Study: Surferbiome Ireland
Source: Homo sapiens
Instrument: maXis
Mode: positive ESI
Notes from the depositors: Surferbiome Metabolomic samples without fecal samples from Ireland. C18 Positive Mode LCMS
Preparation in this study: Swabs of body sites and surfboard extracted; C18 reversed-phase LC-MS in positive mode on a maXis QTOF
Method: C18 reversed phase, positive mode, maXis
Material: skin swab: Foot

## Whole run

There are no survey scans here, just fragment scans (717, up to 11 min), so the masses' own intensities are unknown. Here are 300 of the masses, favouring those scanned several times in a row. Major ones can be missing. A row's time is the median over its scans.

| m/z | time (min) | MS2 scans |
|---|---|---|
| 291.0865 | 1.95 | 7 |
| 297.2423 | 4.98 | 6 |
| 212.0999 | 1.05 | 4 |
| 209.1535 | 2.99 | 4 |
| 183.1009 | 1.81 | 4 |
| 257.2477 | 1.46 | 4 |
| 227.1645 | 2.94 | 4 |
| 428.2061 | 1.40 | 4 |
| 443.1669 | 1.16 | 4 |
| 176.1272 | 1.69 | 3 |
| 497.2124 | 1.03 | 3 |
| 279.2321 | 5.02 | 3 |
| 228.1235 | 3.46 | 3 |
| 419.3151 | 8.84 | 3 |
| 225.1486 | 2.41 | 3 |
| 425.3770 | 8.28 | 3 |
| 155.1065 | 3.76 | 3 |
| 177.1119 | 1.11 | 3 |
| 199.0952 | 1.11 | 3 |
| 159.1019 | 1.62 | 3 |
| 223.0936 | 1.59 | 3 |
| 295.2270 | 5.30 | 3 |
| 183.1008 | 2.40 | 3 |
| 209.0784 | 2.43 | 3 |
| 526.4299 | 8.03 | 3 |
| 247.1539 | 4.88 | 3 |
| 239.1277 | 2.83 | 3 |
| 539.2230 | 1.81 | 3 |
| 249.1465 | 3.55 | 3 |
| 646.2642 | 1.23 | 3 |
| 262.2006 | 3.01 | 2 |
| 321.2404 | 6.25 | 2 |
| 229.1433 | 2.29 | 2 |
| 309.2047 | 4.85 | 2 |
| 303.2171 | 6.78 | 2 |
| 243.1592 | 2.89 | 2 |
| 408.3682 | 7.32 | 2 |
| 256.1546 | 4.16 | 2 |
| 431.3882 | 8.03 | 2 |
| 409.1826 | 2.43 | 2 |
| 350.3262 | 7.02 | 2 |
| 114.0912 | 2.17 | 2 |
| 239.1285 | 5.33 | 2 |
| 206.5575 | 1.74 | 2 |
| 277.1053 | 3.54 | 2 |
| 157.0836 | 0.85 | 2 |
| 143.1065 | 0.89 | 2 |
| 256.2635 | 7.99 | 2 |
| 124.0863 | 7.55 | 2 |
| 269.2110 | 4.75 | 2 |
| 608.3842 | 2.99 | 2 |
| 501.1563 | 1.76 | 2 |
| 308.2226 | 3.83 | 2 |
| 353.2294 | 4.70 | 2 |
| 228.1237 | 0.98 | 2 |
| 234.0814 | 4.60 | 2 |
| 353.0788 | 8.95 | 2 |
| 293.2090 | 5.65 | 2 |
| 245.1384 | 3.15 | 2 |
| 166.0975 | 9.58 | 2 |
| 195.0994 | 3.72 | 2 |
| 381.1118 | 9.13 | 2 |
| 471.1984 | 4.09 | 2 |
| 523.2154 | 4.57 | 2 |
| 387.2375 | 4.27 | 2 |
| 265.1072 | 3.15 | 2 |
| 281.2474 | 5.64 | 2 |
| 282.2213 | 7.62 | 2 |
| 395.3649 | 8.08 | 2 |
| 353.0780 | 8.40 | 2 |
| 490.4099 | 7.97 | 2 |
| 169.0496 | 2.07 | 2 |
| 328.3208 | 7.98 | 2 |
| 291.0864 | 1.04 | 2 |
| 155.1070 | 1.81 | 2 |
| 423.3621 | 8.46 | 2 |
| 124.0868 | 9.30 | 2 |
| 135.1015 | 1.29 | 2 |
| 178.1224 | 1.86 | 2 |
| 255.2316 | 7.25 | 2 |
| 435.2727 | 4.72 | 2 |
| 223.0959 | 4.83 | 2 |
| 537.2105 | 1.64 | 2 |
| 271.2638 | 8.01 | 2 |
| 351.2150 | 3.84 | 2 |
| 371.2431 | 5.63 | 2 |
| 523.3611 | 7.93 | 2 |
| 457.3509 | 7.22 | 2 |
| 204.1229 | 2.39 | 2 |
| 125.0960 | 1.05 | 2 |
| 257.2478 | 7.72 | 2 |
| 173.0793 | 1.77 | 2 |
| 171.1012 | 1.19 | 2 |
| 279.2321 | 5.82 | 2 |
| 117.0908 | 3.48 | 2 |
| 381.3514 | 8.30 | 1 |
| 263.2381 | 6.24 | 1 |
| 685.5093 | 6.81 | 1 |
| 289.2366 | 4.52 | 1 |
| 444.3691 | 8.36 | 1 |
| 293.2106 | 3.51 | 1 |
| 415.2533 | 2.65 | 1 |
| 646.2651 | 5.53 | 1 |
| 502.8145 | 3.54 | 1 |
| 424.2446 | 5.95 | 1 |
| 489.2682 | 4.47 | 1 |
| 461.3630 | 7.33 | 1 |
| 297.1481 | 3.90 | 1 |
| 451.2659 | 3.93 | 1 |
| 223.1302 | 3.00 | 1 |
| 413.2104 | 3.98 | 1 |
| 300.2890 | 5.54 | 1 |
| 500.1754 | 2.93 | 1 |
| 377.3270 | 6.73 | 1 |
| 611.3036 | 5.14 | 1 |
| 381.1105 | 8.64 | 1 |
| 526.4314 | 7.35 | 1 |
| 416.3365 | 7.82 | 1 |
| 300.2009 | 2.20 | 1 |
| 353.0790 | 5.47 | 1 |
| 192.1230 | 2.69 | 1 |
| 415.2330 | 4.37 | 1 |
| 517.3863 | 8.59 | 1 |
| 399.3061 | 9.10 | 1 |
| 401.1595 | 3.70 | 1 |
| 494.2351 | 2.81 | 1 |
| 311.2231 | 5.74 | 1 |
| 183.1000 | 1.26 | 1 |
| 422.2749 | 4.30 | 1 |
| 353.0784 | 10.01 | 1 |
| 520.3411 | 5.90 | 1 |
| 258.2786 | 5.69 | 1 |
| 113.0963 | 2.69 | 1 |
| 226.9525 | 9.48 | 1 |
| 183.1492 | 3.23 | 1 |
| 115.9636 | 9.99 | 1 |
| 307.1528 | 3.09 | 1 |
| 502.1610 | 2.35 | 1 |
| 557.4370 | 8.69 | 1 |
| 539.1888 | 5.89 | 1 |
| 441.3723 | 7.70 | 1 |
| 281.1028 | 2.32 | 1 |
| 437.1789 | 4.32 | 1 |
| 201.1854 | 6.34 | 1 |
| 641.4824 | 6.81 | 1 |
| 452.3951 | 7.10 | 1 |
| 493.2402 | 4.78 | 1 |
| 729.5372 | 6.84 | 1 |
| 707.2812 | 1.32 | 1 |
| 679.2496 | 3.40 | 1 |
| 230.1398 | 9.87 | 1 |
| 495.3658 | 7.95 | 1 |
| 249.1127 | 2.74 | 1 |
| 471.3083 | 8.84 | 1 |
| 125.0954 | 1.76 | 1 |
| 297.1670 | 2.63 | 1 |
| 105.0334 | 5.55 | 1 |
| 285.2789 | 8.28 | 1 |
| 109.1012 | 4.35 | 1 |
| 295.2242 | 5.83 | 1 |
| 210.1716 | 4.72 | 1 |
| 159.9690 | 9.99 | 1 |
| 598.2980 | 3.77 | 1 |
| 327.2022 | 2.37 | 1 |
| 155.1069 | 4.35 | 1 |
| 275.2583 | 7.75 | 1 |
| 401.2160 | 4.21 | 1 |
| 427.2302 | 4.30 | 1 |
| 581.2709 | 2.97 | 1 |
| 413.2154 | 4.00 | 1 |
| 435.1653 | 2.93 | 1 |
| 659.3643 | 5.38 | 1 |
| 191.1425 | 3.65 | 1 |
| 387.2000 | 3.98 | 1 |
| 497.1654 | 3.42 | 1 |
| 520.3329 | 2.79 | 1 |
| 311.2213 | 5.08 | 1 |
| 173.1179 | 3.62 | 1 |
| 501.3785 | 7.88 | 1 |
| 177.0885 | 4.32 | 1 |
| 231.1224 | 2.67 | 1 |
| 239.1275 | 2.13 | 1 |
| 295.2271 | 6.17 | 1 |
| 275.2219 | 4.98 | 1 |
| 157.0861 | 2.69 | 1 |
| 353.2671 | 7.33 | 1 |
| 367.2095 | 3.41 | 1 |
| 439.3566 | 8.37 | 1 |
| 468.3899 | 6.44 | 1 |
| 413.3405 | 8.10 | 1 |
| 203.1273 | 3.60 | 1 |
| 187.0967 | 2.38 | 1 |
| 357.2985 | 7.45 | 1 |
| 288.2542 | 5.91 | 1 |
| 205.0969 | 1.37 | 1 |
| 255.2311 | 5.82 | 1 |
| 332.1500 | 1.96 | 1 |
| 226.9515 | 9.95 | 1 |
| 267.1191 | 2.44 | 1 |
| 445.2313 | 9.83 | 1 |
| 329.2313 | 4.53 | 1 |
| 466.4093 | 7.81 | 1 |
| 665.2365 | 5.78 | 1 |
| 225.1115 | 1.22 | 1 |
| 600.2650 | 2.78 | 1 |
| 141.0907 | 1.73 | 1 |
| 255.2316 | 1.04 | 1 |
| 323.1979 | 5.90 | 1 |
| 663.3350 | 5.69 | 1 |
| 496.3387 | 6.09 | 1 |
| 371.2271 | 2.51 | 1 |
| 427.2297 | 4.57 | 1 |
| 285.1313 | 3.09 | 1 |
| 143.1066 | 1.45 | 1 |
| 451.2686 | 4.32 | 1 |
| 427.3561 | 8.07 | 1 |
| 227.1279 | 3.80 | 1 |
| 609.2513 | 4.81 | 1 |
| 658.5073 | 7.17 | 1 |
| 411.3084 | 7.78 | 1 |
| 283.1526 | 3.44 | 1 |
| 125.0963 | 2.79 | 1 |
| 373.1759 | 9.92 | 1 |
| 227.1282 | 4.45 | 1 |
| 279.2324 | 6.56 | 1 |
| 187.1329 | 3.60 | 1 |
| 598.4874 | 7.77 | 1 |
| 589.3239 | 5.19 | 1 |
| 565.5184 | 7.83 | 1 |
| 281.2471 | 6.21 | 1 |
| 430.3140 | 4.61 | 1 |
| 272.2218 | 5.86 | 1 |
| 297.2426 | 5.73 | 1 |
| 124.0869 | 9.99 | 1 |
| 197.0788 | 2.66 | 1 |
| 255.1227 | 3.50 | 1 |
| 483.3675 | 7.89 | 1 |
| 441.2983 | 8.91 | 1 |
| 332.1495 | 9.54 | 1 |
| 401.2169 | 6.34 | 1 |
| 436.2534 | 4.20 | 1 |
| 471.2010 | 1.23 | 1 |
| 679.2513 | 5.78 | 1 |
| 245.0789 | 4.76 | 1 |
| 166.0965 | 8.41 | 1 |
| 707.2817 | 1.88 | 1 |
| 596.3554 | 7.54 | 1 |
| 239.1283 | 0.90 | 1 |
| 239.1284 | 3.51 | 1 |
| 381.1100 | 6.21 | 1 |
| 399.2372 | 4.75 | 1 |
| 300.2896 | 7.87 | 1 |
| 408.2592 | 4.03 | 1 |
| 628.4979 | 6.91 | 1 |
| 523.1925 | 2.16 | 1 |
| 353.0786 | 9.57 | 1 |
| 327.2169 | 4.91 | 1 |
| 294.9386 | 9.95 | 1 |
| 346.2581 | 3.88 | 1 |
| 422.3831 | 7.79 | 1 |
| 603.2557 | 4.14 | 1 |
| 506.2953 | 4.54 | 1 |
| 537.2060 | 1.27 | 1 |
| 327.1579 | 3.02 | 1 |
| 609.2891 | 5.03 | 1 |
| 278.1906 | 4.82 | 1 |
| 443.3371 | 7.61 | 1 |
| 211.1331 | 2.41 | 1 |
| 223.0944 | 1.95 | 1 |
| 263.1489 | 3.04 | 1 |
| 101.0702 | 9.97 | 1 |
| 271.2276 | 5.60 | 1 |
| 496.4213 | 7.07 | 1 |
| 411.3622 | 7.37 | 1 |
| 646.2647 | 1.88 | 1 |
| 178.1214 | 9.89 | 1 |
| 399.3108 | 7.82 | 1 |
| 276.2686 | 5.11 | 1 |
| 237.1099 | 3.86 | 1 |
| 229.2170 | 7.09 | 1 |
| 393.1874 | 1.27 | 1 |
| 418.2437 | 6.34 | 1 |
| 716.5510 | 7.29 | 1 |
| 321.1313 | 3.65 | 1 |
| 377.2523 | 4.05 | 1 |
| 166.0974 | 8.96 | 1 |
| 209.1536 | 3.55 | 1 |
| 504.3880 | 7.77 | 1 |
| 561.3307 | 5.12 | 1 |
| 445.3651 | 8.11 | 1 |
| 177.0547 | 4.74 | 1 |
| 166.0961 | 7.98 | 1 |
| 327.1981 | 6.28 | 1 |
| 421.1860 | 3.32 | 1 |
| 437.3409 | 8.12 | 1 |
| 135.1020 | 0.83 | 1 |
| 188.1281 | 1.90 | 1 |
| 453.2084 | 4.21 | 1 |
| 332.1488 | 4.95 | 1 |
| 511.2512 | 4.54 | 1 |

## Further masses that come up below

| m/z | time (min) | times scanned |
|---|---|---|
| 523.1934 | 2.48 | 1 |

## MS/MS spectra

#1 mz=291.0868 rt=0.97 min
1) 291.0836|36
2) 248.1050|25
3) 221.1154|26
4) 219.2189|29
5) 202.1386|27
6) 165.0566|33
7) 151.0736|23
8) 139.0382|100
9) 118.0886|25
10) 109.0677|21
Likely formula C15H14O6 ([M+H]+, ion C15H15O6+). Some main peaks are unassigned, so the spectrum may be mixed.

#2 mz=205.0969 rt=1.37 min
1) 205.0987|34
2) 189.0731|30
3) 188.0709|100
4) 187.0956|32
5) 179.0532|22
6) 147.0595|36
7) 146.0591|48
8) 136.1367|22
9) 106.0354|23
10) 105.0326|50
Tentatively Tryptophan, NC(Cc1c[nH]c2ccccc12)C(=O)O (C11H12N2O2, [M+H]+). Some main peaks are unassigned, so the spectrum may be mixed.

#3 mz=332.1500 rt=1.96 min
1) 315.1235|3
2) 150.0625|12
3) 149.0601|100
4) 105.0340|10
Likely Diethylene glycol dibenzoate, O=C(OCCOCCOC(=O)c1ccccc1)c1ccccc1 or a close isomer (C18H18O5, [M+NH4]+). Class: Benzene and substituted derivatives.
Annotated peaks: 149.0601 C9H9O2+; 105.0340 C7H5O+
Chance of each structure for C18H18O5 [M+NH4]+: Diethylene glycol dibenzoate, O=C(OCCOCCOC(=O)c1ccccc1)c1ccccc1, p=0.48; something else, p=0.52

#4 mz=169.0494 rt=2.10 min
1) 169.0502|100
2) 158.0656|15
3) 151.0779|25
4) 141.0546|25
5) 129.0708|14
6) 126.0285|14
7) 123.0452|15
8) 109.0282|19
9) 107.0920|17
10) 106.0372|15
Likely formula C8H8O4 ([M+H]+, ion C8H9O4+).

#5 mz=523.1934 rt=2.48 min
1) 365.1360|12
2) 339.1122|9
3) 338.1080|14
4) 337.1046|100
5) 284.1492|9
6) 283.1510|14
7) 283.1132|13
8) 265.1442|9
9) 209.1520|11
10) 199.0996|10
Tentatively Ticagrelor, CCCSc1nc(NC2CC2c2ccc(F)c(F)c2)c2nnn(C3CC(OCCO)C(O)C3O)c2n1 (C23H28F2N6O4S, [M+H]+).
Chance of each structure for C23H28F2N6O4S [M+H]+: Ticagrelor, CCCSc1nc(NC2CC2c2ccc(F)c(F)c2)c2nnn(C3CC(OCCO)C(O)C3O)c2n1, p=0.57; something else, p=0.43

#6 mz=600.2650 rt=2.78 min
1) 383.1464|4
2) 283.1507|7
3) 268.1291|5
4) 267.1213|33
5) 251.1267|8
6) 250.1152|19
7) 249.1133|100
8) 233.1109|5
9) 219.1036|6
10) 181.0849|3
[M+NH4]+ of C28H38O13. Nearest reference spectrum Lyoniresinol 9'-glucoside, COc1cc(C2c3c(cc(OC)c(O)c3OC)CC(CO)C2COC2OC(CO)C(O)C(O)C2O)cc(OC)c1O; the fit is partial, so an isomer is as likely. Alternative with the same formula: COc1cc(C2c3c(cc(OC)c(O)c3OC)CC(COC3OC(CO)C(O)C(O)C3O)C2CO)cc(OC)c1O. Belongs to Lignan glycosides.
Annotated peaks: 267.1213 C14H19O5+; 251.1267 C14H19O4+; 249.1133 C14H17O4+; 181.0849 C10H13O3+

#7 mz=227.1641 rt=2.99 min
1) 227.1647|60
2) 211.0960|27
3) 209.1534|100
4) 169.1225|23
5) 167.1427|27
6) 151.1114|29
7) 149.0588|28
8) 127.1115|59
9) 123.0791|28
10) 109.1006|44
Likely formula C13H22O3 ([M+H]+, ion C13H23O3+).
Annotated peaks: 227.1647 C13H23O3+ (precursor); 209.1534 C13H21O2+ loss of H2O; 169.1225 C10H17O2+ loss of C3H6O; 167.1427 C11H19O+ loss of C2H4O2; 151.1114 C10H15O+ loss of C3H8O2; 127.1115 C8H15O+; 109.1006 C8H13+

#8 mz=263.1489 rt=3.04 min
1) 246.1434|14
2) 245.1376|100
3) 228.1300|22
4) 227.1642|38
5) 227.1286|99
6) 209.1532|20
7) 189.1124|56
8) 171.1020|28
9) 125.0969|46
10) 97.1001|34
Probably MG 9:1;O2, C12H22O6, as [M+H]+.
Annotated peaks: 245.1376 C12H21O5+ loss of H2O; 227.1286 C12H19O4+ loss of 2 H2O; 189.1124 C9H17O4+ loss of C3H6O2; 171.1020 C9H15O3+ loss of C3H8O3; 125.0969 C8H13O+; 97.1001 C7H13+

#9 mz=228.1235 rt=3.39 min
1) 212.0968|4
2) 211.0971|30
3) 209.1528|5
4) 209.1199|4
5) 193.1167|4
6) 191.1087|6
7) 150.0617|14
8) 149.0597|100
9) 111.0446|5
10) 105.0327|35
Likely formula C11H14O4 ([M+NH4]+, ion C11H18NO4+). Class: Benzene and substituted derivatives.
Annotated peaks: 211.0971 C11H15O4+ loss of NH3; 149.0597 C9H9O2+; 111.0446 C6H7O2+; 105.0327 C7H5O+
Chance of each structure for C11H14O4 [M+NH4]+: 2-(2-Hydroxyethoxy)ethyl benzoate, O=C(OCCOCCO)c1ccccc1, p=0.53; something else, p=0.47

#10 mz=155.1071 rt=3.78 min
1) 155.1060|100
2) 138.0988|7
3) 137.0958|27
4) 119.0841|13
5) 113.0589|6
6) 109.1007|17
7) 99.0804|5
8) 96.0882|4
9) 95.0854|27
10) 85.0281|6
Likely formula C9H14O2 ([M+H]+, ion C9H15O2+). Class: Lactones.
Annotated peaks: 155.1060 C9H15O2+ (precursor); 137.0958 C9H13O+ loss of H2O; 113.0589 C6H9O2+ loss of C3H6; 109.1007 C8H13+ loss of CH2O2; 99.0804 C6H11O+ loss of C3H4O; 95.0854 C7H11+ loss of C2H4O2; 85.0281 C4H5O2+ loss of C5H10
Chance of each structure for C9H14O2 [M+H]+: Octahydrocoumarin, trans-(-)-, O=C1CCC2CCCCC2O1, p=0.33; 5-pent-1-enyloxolan-2-one, CCCC=CC1CCC(=O)O1, p=0.18; 5-(3-methylbut-1-enyl)oxolan-2-one, CC(C)C=CC1CCC(=O)O1, p=0.05; 5-(2,2-dimethylcyclopropyl)oxolan-2-one, CC1(C)CC1C1CCC(=O)O1, p=0.03; something else, p=0.41

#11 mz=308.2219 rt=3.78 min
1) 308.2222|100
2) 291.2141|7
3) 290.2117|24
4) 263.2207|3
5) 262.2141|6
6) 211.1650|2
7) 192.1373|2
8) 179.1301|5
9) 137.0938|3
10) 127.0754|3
Likely formula C18H29NO3 ([M+H]+, ion C18H30NO3+).
Annotated peaks: 308.2222 C18H30NO3+ (precursor); 290.2117 C18H28NO2+ loss of H2O; 192.1373 C12H18NO+; 179.1301 C11H17NO+•; 127.0754 C7H11O2+
Chance of each structure for C18H29NO3 [M+H]+: O=C(O)CC1(CN2CC3(CCCCC3)CC2=O)CCCCC1, p=0.38; something else, p=0.62

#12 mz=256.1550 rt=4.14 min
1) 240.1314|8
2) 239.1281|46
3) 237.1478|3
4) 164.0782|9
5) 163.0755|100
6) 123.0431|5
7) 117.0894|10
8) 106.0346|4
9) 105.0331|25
Likely formula C13H18O4 ([M+NH4]+, ion C13H22NO4+). Class: Benzene and substituted derivatives.
Annotated peaks: 239.1281 C13H19O4+ loss of NH3; 163.0755 C10H11O2+; 123.0431 C7H7O2+; 105.0331 C7H5O+
Chance of each structure for C13H18O4 [M+NH4]+: 1-(2-hydroxypropoxy)propan-2-yl benzoate, CC(O)COCC(C)OC(=O)c1ccccc1, p=0.28; 1-(1-hydroxypropan-2-yloxy)propan-2-yl benzoate, CC(CO)OCC(C)OC(=O)c1ccccc1, p=0.09; 2-(2-hydroxypropoxy)propyl benzoate, CC(O)COC(C)COC(=O)c1ccccc1, p=0.07; 2-(1-hydroxypropan-2-yloxy)propyl benzoate, CC(CO)OC(C)COC(=O)c1ccccc1, p=0.03; something else, p=0.53

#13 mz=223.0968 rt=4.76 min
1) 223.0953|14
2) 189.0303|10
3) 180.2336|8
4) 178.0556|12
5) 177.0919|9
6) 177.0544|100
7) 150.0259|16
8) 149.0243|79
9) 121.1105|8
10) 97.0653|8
Likely Diethyl phthalate, CCOC(=O)c1ccccc1C(=O)OCC (C12H14O4, [M+H]+). A better scan would help confirm this.
Annotated peaks: 223.0953 C12H15O4+ (precursor); 177.0919 C11H13O2+ loss of CH2O2; 177.0544 C10H9O3+ loss of C2H6O; 149.0243 C8H5O3+ loss of C4H10O; 97.0653 C6H9O+
Chance of each structure for C12H14O4 [M+H]+: Diethyl phthalate, CCOC(=O)c1ccccc1C(=O)OCC, p=0.80; something else, p=0.20

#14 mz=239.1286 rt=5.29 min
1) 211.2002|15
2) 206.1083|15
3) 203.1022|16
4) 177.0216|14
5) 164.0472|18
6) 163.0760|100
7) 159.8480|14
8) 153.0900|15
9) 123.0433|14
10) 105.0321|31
Likely formula C13H18O4 ([M+H]+, ion C13H19O4+).

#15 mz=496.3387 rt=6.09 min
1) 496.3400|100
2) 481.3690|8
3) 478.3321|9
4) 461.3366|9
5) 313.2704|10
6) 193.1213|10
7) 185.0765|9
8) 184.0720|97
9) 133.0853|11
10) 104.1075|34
Level 3: LPC 16:0 | C24H50NO7P | [M+H]+.
Annotated peaks: 496.3400 C24H51NO7P+ (precursor); 478.3321 C24H49NO6P+ loss of H2O; 193.1213 C12H17O2+; 104.1075 C5H14NO+

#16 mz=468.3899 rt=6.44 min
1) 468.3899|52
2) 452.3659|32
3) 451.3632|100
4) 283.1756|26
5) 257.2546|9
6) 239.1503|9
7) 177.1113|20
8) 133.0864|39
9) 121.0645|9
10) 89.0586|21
Tentatively Hexaethylene glycol monododecyl ether, CCCCCCCCCCCCOCCOCCOCCOCCOCCOCCO or a related isomer (C24H50O7, [M+NH4]+). Class: Organooxygen compounds.
Annotated peaks: 468.3899 C24H54NO7+ (precursor); 451.3632 C24H51O7+ loss of NH3; 283.1756 C12H27O7+; 239.1503 C10H23O6+; 121.0645 C8H9O+

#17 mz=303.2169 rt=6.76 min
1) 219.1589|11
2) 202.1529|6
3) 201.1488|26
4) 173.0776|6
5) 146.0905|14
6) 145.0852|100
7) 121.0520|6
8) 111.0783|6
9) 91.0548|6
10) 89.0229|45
Tentatively dibutyl 2-butoxybutanedioate, CCCCOC(=O)CC(OCCCC)C(=O)OCCCC (C16H30O5, [M+H]+).
Annotated peaks: 219.1589 C11H23O4+ loss of C5H8O; 201.1488 C11H21O3+; 145.0852 C7H13O3+; 91.0548 C7H7+; 89.0229 C3H5O3+
Chance of each structure for C16H30O5 [M+H]+: dibutyl 2-butoxybutanedioate, CCCCOC(=O)CC(OCCCC)C(=O)OCCCC, p=0.69; bis(2-methylpropyl) 2-(2-methylpropoxy)butanedioate, CC(C)COC(=O)CC(OCC(C)C)C(=O)OCC(C)C, p=0.03; something else, p=0.28

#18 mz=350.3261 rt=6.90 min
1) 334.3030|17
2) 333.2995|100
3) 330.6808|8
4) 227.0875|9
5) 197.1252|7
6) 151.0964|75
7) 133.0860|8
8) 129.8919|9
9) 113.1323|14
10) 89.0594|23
Likely formula C19H40O4 ([M+NH4]+, ion C19H44NO4+). Class: Organooxygen compounds.
Annotated peaks: 333.2995 C19H41O4+ loss of NH3; 151.0964 C6H15O4+; 113.1323 C8H17+
Chance of each structure for C19H40O4 [M+NH4]+: 2-[2-(2-tridecoxyethoxy)ethoxy]ethanol, CCCCCCCCCCCCCOCCOCCOCCO, p=0.50; 2-[2-[2-(11-methyldodecoxy)ethoxy]ethoxy]ethanol, CC(C)CCCCCCCCCCOCCOCCOCCO, p=0.08; something else, p=0.42

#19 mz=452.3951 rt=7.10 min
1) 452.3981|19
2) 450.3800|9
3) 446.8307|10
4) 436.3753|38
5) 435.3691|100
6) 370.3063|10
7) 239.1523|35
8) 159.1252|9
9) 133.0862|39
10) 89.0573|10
Tentatively CCCCCCCCCCCCCCOCCOCCOCCOCCOCCO or a related isomer (C24H50O6, [M+NH4]+). A better scan would help confirm this.
Annotated peaks: 452.3981 C24H54NO6+ (precursor); 435.3691 C24H51O6+ loss of NH3

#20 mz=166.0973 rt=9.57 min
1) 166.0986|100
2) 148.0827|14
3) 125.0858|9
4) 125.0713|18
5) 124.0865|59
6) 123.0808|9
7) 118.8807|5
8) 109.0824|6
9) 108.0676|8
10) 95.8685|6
Likely formula C8H11N3O ([M+H]+, ion C8H12N3O+). A better scan would help confirm this.
Annotated peaks: 166.0986 C8H12N3O+ (precursor); 125.0713 C6H9N2O+ loss of C2H3N; 124.0865 C6H10N3+ loss of C2H2O; 108.0676 C6H8N2+•

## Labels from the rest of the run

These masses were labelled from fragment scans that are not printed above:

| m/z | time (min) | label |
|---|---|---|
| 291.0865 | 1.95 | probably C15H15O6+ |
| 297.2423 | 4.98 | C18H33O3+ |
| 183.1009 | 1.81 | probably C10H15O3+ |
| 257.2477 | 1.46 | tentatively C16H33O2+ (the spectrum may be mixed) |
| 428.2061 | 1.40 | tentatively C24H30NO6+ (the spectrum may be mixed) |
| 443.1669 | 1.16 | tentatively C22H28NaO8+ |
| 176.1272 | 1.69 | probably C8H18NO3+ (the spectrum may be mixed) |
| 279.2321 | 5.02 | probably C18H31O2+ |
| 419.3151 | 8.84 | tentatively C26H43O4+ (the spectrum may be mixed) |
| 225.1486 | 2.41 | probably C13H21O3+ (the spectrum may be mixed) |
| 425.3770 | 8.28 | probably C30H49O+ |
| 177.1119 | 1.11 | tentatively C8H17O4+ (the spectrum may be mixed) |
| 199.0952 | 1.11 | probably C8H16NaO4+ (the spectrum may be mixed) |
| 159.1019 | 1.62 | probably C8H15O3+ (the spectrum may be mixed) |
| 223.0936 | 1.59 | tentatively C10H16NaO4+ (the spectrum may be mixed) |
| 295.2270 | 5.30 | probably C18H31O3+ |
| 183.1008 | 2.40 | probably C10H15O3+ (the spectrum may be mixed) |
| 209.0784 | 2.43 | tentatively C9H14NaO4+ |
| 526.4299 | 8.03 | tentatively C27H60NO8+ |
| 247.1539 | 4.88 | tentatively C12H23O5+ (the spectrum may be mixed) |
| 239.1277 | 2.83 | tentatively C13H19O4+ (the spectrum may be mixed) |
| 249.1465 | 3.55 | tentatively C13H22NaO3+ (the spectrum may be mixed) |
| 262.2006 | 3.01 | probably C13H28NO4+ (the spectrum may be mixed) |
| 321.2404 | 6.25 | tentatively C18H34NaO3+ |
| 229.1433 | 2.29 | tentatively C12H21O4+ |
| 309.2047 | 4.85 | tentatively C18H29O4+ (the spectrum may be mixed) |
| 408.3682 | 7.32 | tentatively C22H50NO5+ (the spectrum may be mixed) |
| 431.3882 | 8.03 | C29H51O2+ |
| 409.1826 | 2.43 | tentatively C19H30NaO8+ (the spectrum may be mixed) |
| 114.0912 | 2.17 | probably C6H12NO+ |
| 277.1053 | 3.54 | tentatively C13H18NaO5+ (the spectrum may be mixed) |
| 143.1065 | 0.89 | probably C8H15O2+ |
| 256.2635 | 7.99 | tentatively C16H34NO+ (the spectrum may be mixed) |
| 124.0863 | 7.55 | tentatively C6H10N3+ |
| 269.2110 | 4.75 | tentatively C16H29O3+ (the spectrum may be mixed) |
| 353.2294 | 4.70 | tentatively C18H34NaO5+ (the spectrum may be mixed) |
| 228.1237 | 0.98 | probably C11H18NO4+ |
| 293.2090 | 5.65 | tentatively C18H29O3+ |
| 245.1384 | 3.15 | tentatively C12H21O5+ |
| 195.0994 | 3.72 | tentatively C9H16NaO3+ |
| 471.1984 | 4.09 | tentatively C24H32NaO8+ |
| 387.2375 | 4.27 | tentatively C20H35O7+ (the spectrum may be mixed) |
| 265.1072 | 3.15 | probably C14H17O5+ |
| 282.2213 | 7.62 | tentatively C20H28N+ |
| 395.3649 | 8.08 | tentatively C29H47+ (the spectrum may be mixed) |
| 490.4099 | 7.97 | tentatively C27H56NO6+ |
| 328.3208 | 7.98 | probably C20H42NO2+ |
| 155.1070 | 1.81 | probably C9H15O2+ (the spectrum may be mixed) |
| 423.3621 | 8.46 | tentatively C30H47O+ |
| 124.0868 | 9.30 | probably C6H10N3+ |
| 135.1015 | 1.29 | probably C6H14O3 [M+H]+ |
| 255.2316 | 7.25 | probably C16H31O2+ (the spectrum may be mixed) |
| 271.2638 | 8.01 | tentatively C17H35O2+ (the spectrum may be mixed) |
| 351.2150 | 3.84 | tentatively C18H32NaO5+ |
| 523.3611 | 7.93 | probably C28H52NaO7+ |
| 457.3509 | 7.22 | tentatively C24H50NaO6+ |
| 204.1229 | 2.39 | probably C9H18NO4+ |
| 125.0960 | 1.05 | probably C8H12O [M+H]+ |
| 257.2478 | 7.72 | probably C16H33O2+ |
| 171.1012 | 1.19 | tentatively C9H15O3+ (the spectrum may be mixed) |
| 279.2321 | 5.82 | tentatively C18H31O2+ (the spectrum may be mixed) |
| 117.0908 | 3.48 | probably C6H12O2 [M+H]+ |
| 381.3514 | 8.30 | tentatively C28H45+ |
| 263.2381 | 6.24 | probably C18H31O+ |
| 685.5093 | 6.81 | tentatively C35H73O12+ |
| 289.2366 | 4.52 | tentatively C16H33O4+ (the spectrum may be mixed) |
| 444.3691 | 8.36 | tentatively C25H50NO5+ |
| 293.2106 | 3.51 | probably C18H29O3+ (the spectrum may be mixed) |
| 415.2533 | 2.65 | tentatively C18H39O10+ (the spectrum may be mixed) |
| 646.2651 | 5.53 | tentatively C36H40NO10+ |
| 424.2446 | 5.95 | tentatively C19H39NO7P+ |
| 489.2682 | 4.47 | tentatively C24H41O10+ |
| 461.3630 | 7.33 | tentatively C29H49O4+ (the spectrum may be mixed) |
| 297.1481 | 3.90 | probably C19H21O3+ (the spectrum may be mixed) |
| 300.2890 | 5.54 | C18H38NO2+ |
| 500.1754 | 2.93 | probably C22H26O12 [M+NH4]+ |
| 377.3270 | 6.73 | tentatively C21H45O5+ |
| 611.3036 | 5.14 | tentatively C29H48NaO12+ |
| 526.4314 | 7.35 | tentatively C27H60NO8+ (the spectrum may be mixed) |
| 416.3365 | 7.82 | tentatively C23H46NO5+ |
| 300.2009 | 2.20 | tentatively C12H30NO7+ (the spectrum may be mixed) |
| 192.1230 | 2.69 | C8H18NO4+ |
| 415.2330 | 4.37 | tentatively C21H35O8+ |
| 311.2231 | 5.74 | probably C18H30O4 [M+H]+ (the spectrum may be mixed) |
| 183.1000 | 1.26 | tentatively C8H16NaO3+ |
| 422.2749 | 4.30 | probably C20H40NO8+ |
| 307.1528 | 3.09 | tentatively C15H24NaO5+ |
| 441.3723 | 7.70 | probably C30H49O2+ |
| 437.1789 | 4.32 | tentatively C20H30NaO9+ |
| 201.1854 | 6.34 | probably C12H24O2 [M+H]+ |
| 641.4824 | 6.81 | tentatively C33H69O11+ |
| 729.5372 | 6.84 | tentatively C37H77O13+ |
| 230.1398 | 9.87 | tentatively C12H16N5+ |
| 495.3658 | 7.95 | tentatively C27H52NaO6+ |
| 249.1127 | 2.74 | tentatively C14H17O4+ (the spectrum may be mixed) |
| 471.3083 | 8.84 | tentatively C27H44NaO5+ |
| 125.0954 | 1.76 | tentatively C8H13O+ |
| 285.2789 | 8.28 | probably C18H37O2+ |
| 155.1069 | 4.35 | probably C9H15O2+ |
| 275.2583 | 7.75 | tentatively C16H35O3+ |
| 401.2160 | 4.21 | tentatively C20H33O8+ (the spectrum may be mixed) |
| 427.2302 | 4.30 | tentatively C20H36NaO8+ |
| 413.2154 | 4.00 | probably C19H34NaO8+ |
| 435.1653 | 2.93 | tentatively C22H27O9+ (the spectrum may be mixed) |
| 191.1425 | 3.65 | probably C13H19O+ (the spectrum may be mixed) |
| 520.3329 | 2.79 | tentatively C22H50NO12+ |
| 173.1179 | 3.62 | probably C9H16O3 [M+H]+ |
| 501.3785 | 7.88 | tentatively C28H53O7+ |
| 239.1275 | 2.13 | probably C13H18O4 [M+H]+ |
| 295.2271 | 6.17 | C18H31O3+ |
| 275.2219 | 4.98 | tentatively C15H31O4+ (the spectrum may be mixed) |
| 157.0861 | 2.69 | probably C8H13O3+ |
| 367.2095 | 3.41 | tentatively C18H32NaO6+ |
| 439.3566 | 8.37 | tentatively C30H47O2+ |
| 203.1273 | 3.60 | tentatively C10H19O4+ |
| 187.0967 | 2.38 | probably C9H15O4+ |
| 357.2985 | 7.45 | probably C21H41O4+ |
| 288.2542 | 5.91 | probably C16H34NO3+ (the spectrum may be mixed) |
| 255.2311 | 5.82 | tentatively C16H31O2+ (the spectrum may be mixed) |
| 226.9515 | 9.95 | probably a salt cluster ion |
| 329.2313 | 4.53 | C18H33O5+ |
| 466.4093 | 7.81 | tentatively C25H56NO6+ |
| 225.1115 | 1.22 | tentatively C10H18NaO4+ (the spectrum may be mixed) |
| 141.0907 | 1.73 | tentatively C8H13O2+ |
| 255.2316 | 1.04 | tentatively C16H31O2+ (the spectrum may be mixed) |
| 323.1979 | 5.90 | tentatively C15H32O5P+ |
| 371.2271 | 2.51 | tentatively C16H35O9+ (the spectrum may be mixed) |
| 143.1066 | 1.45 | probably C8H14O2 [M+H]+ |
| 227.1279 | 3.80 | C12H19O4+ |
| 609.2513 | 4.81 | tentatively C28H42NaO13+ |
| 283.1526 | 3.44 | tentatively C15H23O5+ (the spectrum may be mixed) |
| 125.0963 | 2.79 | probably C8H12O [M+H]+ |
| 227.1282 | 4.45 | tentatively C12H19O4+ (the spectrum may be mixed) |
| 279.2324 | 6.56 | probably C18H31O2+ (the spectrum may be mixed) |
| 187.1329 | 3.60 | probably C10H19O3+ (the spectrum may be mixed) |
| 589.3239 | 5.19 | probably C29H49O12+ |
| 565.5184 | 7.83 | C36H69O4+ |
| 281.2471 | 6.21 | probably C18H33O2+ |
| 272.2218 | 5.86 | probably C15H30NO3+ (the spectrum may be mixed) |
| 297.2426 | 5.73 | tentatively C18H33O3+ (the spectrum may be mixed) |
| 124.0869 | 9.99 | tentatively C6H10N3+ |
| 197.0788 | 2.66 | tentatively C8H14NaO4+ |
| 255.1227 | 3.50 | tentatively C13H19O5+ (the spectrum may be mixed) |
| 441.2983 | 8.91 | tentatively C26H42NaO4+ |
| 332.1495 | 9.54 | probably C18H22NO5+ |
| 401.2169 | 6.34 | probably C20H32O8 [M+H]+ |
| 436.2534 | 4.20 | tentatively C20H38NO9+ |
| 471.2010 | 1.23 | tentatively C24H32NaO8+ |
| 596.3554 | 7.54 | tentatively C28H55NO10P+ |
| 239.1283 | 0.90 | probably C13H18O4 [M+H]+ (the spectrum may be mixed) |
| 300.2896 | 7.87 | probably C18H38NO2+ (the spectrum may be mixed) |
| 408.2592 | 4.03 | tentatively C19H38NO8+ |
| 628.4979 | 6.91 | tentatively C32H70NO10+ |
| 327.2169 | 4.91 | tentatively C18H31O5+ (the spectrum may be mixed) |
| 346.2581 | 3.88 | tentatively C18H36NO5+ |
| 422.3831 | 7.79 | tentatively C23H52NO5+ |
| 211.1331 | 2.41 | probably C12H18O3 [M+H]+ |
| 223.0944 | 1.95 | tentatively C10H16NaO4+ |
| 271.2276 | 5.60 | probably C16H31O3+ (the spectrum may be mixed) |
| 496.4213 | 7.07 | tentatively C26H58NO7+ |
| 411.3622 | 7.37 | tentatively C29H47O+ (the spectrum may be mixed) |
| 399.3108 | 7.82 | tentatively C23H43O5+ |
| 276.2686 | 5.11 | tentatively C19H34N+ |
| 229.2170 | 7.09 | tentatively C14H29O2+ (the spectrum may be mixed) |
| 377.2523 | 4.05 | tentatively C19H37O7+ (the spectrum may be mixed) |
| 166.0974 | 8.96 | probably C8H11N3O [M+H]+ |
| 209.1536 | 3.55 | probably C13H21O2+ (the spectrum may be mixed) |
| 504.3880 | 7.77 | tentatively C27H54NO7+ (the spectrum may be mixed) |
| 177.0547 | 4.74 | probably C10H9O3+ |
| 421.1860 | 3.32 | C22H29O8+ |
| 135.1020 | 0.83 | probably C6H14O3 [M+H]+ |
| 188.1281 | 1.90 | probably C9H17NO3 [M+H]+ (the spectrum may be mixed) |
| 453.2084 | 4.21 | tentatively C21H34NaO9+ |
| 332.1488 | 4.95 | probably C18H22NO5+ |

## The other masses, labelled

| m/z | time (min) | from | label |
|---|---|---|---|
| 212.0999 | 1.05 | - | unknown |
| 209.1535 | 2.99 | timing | probably [M+H-H2O]+ of the molecule that gives 227.1645 (C13H22O3) |
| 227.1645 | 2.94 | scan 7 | probably C13H22O3 [M+H]+ |
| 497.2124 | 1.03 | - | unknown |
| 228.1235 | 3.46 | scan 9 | probably C11H14O4 [M+NH4]+ |
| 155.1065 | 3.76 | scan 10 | probably C9H14O2 [M+H]+ |
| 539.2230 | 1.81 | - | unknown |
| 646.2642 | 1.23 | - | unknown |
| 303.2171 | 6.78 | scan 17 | tentatively dibutyl 2-butoxybutanedioate, C16H30O5 [M+H]+, usually a lab contaminant |
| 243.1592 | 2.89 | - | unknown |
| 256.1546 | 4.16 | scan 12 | probably C13H18O4 [M+NH4]+ |
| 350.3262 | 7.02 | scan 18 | probably C19H40O4 [M+NH4]+ |
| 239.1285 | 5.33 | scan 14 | probably C13H18O4 [M+H]+ |
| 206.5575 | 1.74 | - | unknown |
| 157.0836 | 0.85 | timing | probably [M+Na]+ of the molecule that gives 135.1020 (C6H14O3) |
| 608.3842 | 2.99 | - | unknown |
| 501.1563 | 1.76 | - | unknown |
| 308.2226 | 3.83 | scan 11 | probably C18H29NO3 [M+H]+ |
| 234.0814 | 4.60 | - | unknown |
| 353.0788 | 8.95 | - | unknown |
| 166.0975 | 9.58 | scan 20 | probably C8H11N3O [M+H]+ |
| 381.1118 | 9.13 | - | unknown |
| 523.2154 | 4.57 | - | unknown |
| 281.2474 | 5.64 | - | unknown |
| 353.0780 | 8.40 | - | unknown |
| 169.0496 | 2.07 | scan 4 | probably C8H8O4 [M+H]+ |
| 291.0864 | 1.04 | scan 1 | probably C15H14O6 [M+H]+ (the spectrum may be mixed) |
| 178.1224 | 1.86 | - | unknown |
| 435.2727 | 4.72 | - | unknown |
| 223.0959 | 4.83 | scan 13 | likely Diethyl phthalate, C12H14O4 [M+H]+, usually a lab contaminant |
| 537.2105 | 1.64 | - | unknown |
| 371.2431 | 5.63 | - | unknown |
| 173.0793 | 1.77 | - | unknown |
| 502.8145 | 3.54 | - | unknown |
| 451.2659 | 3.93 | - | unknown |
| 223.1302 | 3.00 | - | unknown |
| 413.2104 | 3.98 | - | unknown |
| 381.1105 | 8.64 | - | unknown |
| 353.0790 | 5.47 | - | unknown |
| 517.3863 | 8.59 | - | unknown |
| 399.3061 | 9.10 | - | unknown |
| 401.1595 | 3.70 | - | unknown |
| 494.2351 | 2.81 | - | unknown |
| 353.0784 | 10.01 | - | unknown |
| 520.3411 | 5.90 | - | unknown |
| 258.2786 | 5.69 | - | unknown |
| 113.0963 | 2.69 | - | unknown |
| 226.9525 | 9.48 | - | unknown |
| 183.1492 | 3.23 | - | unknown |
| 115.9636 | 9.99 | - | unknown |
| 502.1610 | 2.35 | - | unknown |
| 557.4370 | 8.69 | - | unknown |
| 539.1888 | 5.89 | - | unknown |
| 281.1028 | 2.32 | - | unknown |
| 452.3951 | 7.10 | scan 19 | tentatively CCCCCCCCCCCCCCOCCOCCOCCOCCOCCO or an isomer, C24H50O6 [M+NH4]+, usually a lab contaminant |
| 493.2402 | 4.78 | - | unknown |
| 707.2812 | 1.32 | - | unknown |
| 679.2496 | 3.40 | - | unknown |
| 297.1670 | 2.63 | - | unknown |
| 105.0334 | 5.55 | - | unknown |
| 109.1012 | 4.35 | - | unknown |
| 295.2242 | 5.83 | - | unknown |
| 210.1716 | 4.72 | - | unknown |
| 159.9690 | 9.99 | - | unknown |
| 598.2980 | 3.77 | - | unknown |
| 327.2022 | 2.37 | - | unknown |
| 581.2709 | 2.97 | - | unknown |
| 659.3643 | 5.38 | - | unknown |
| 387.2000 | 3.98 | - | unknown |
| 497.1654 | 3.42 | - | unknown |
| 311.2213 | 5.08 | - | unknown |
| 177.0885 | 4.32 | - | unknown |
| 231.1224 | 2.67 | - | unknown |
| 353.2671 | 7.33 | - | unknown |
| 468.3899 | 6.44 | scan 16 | tentatively Hexaethylene glycol monododecyl ether or an isomer, C24H50O7 [M+NH4]+, usually a lab contaminant |
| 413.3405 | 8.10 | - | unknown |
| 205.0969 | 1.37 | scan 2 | tentatively Tryptophan, C11H12N2O2 [M+H]+ (the spectrum may be mixed) |
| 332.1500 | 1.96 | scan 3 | likely Diethylene glycol dibenzoate or an isomer, C18H18O5 [M+NH4]+, usually a lab contaminant |
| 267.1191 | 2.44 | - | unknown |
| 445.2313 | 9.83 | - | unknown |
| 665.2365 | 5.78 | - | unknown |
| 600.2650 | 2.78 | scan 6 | tentatively Lyoniresinol 9'-glucoside or an isomer, C28H38O13 [M+NH4]+ |
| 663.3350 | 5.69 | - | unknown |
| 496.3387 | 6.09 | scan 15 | LPC 16:0, C24H50NO7P [M+H]+ |
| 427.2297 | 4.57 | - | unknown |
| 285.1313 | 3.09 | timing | probably [M+Na]+ of the molecule that gives 263.1489 (likely MG 9:1;O2) |
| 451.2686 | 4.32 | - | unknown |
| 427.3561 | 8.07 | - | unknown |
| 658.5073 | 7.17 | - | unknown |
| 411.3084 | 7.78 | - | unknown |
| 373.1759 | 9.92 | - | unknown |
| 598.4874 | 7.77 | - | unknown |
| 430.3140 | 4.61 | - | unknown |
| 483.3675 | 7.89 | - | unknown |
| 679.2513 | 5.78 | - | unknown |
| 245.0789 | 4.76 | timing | probably [M+Na]+ of the molecule that gives 223.0959 (likely Diethyl phthalate), usually a lab contaminant |
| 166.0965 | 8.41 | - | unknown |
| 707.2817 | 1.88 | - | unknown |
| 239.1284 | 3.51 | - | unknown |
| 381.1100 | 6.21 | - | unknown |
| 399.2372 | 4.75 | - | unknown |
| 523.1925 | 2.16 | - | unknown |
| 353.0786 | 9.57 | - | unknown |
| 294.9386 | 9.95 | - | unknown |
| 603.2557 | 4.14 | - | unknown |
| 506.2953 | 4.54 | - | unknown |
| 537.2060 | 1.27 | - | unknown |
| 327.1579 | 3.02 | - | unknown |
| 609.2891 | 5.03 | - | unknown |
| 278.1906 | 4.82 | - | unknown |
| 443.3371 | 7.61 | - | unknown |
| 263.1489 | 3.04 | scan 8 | likely MG 9:1;O2, C12H22O6 [M+H]+ |
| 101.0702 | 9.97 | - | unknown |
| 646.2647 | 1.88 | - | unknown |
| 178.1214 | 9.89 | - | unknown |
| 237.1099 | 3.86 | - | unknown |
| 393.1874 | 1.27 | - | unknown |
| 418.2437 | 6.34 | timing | probably [M+NH4]+ of the molecule that gives 401.2169 (C20H32O8) |
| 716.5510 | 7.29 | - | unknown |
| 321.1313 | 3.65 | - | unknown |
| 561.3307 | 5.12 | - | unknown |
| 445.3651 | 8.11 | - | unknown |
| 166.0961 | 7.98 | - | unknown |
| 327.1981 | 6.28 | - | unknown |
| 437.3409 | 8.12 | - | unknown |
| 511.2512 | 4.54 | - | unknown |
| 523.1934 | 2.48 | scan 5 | tentatively Ticagrelor, C23H28F2N6O4S [M+H]+ |

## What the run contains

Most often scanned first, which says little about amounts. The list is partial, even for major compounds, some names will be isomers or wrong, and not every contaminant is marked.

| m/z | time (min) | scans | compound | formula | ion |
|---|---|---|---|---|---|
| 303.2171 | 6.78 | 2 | tentatively dibutyl 2-butoxybutanedioate, usually a lab contaminant | C16H30O5 | [M+H]+ |
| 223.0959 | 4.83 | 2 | likely Diethyl phthalate, usually a lab contaminant | C12H14O4 | [M+H]+ |
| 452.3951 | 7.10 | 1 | tentatively CCCCCCCCCCCCCCOCCOCCOCCOCCOCCO or an isomer, usually a lab contaminant | C24H50O6 | [M+NH4]+ |
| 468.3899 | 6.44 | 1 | tentatively Hexaethylene glycol monododecyl ether or an isomer, usually a lab contaminant | C24H50O7 | [M+NH4]+ |
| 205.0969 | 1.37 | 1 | tentatively Tryptophan (the spectrum may be mixed) | C11H12N2O2 | [M+H]+ |
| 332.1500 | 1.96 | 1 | likely Diethylene glycol dibenzoate or an isomer, usually a lab contaminant | C18H18O5 | [M+NH4]+ |
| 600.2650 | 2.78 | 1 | tentatively Lyoniresinol 9'-glucoside or an isomer | C28H38O13 | [M+NH4]+ |
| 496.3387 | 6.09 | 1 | LPC 16:0 | C24H50NO7P | [M+H]+ |
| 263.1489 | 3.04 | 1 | likely MG 9:1;O2 | C12H22O6 | [M+H]+ |
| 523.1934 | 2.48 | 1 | tentatively Ticagrelor | C23H28F2N6O4S | [M+H]+ |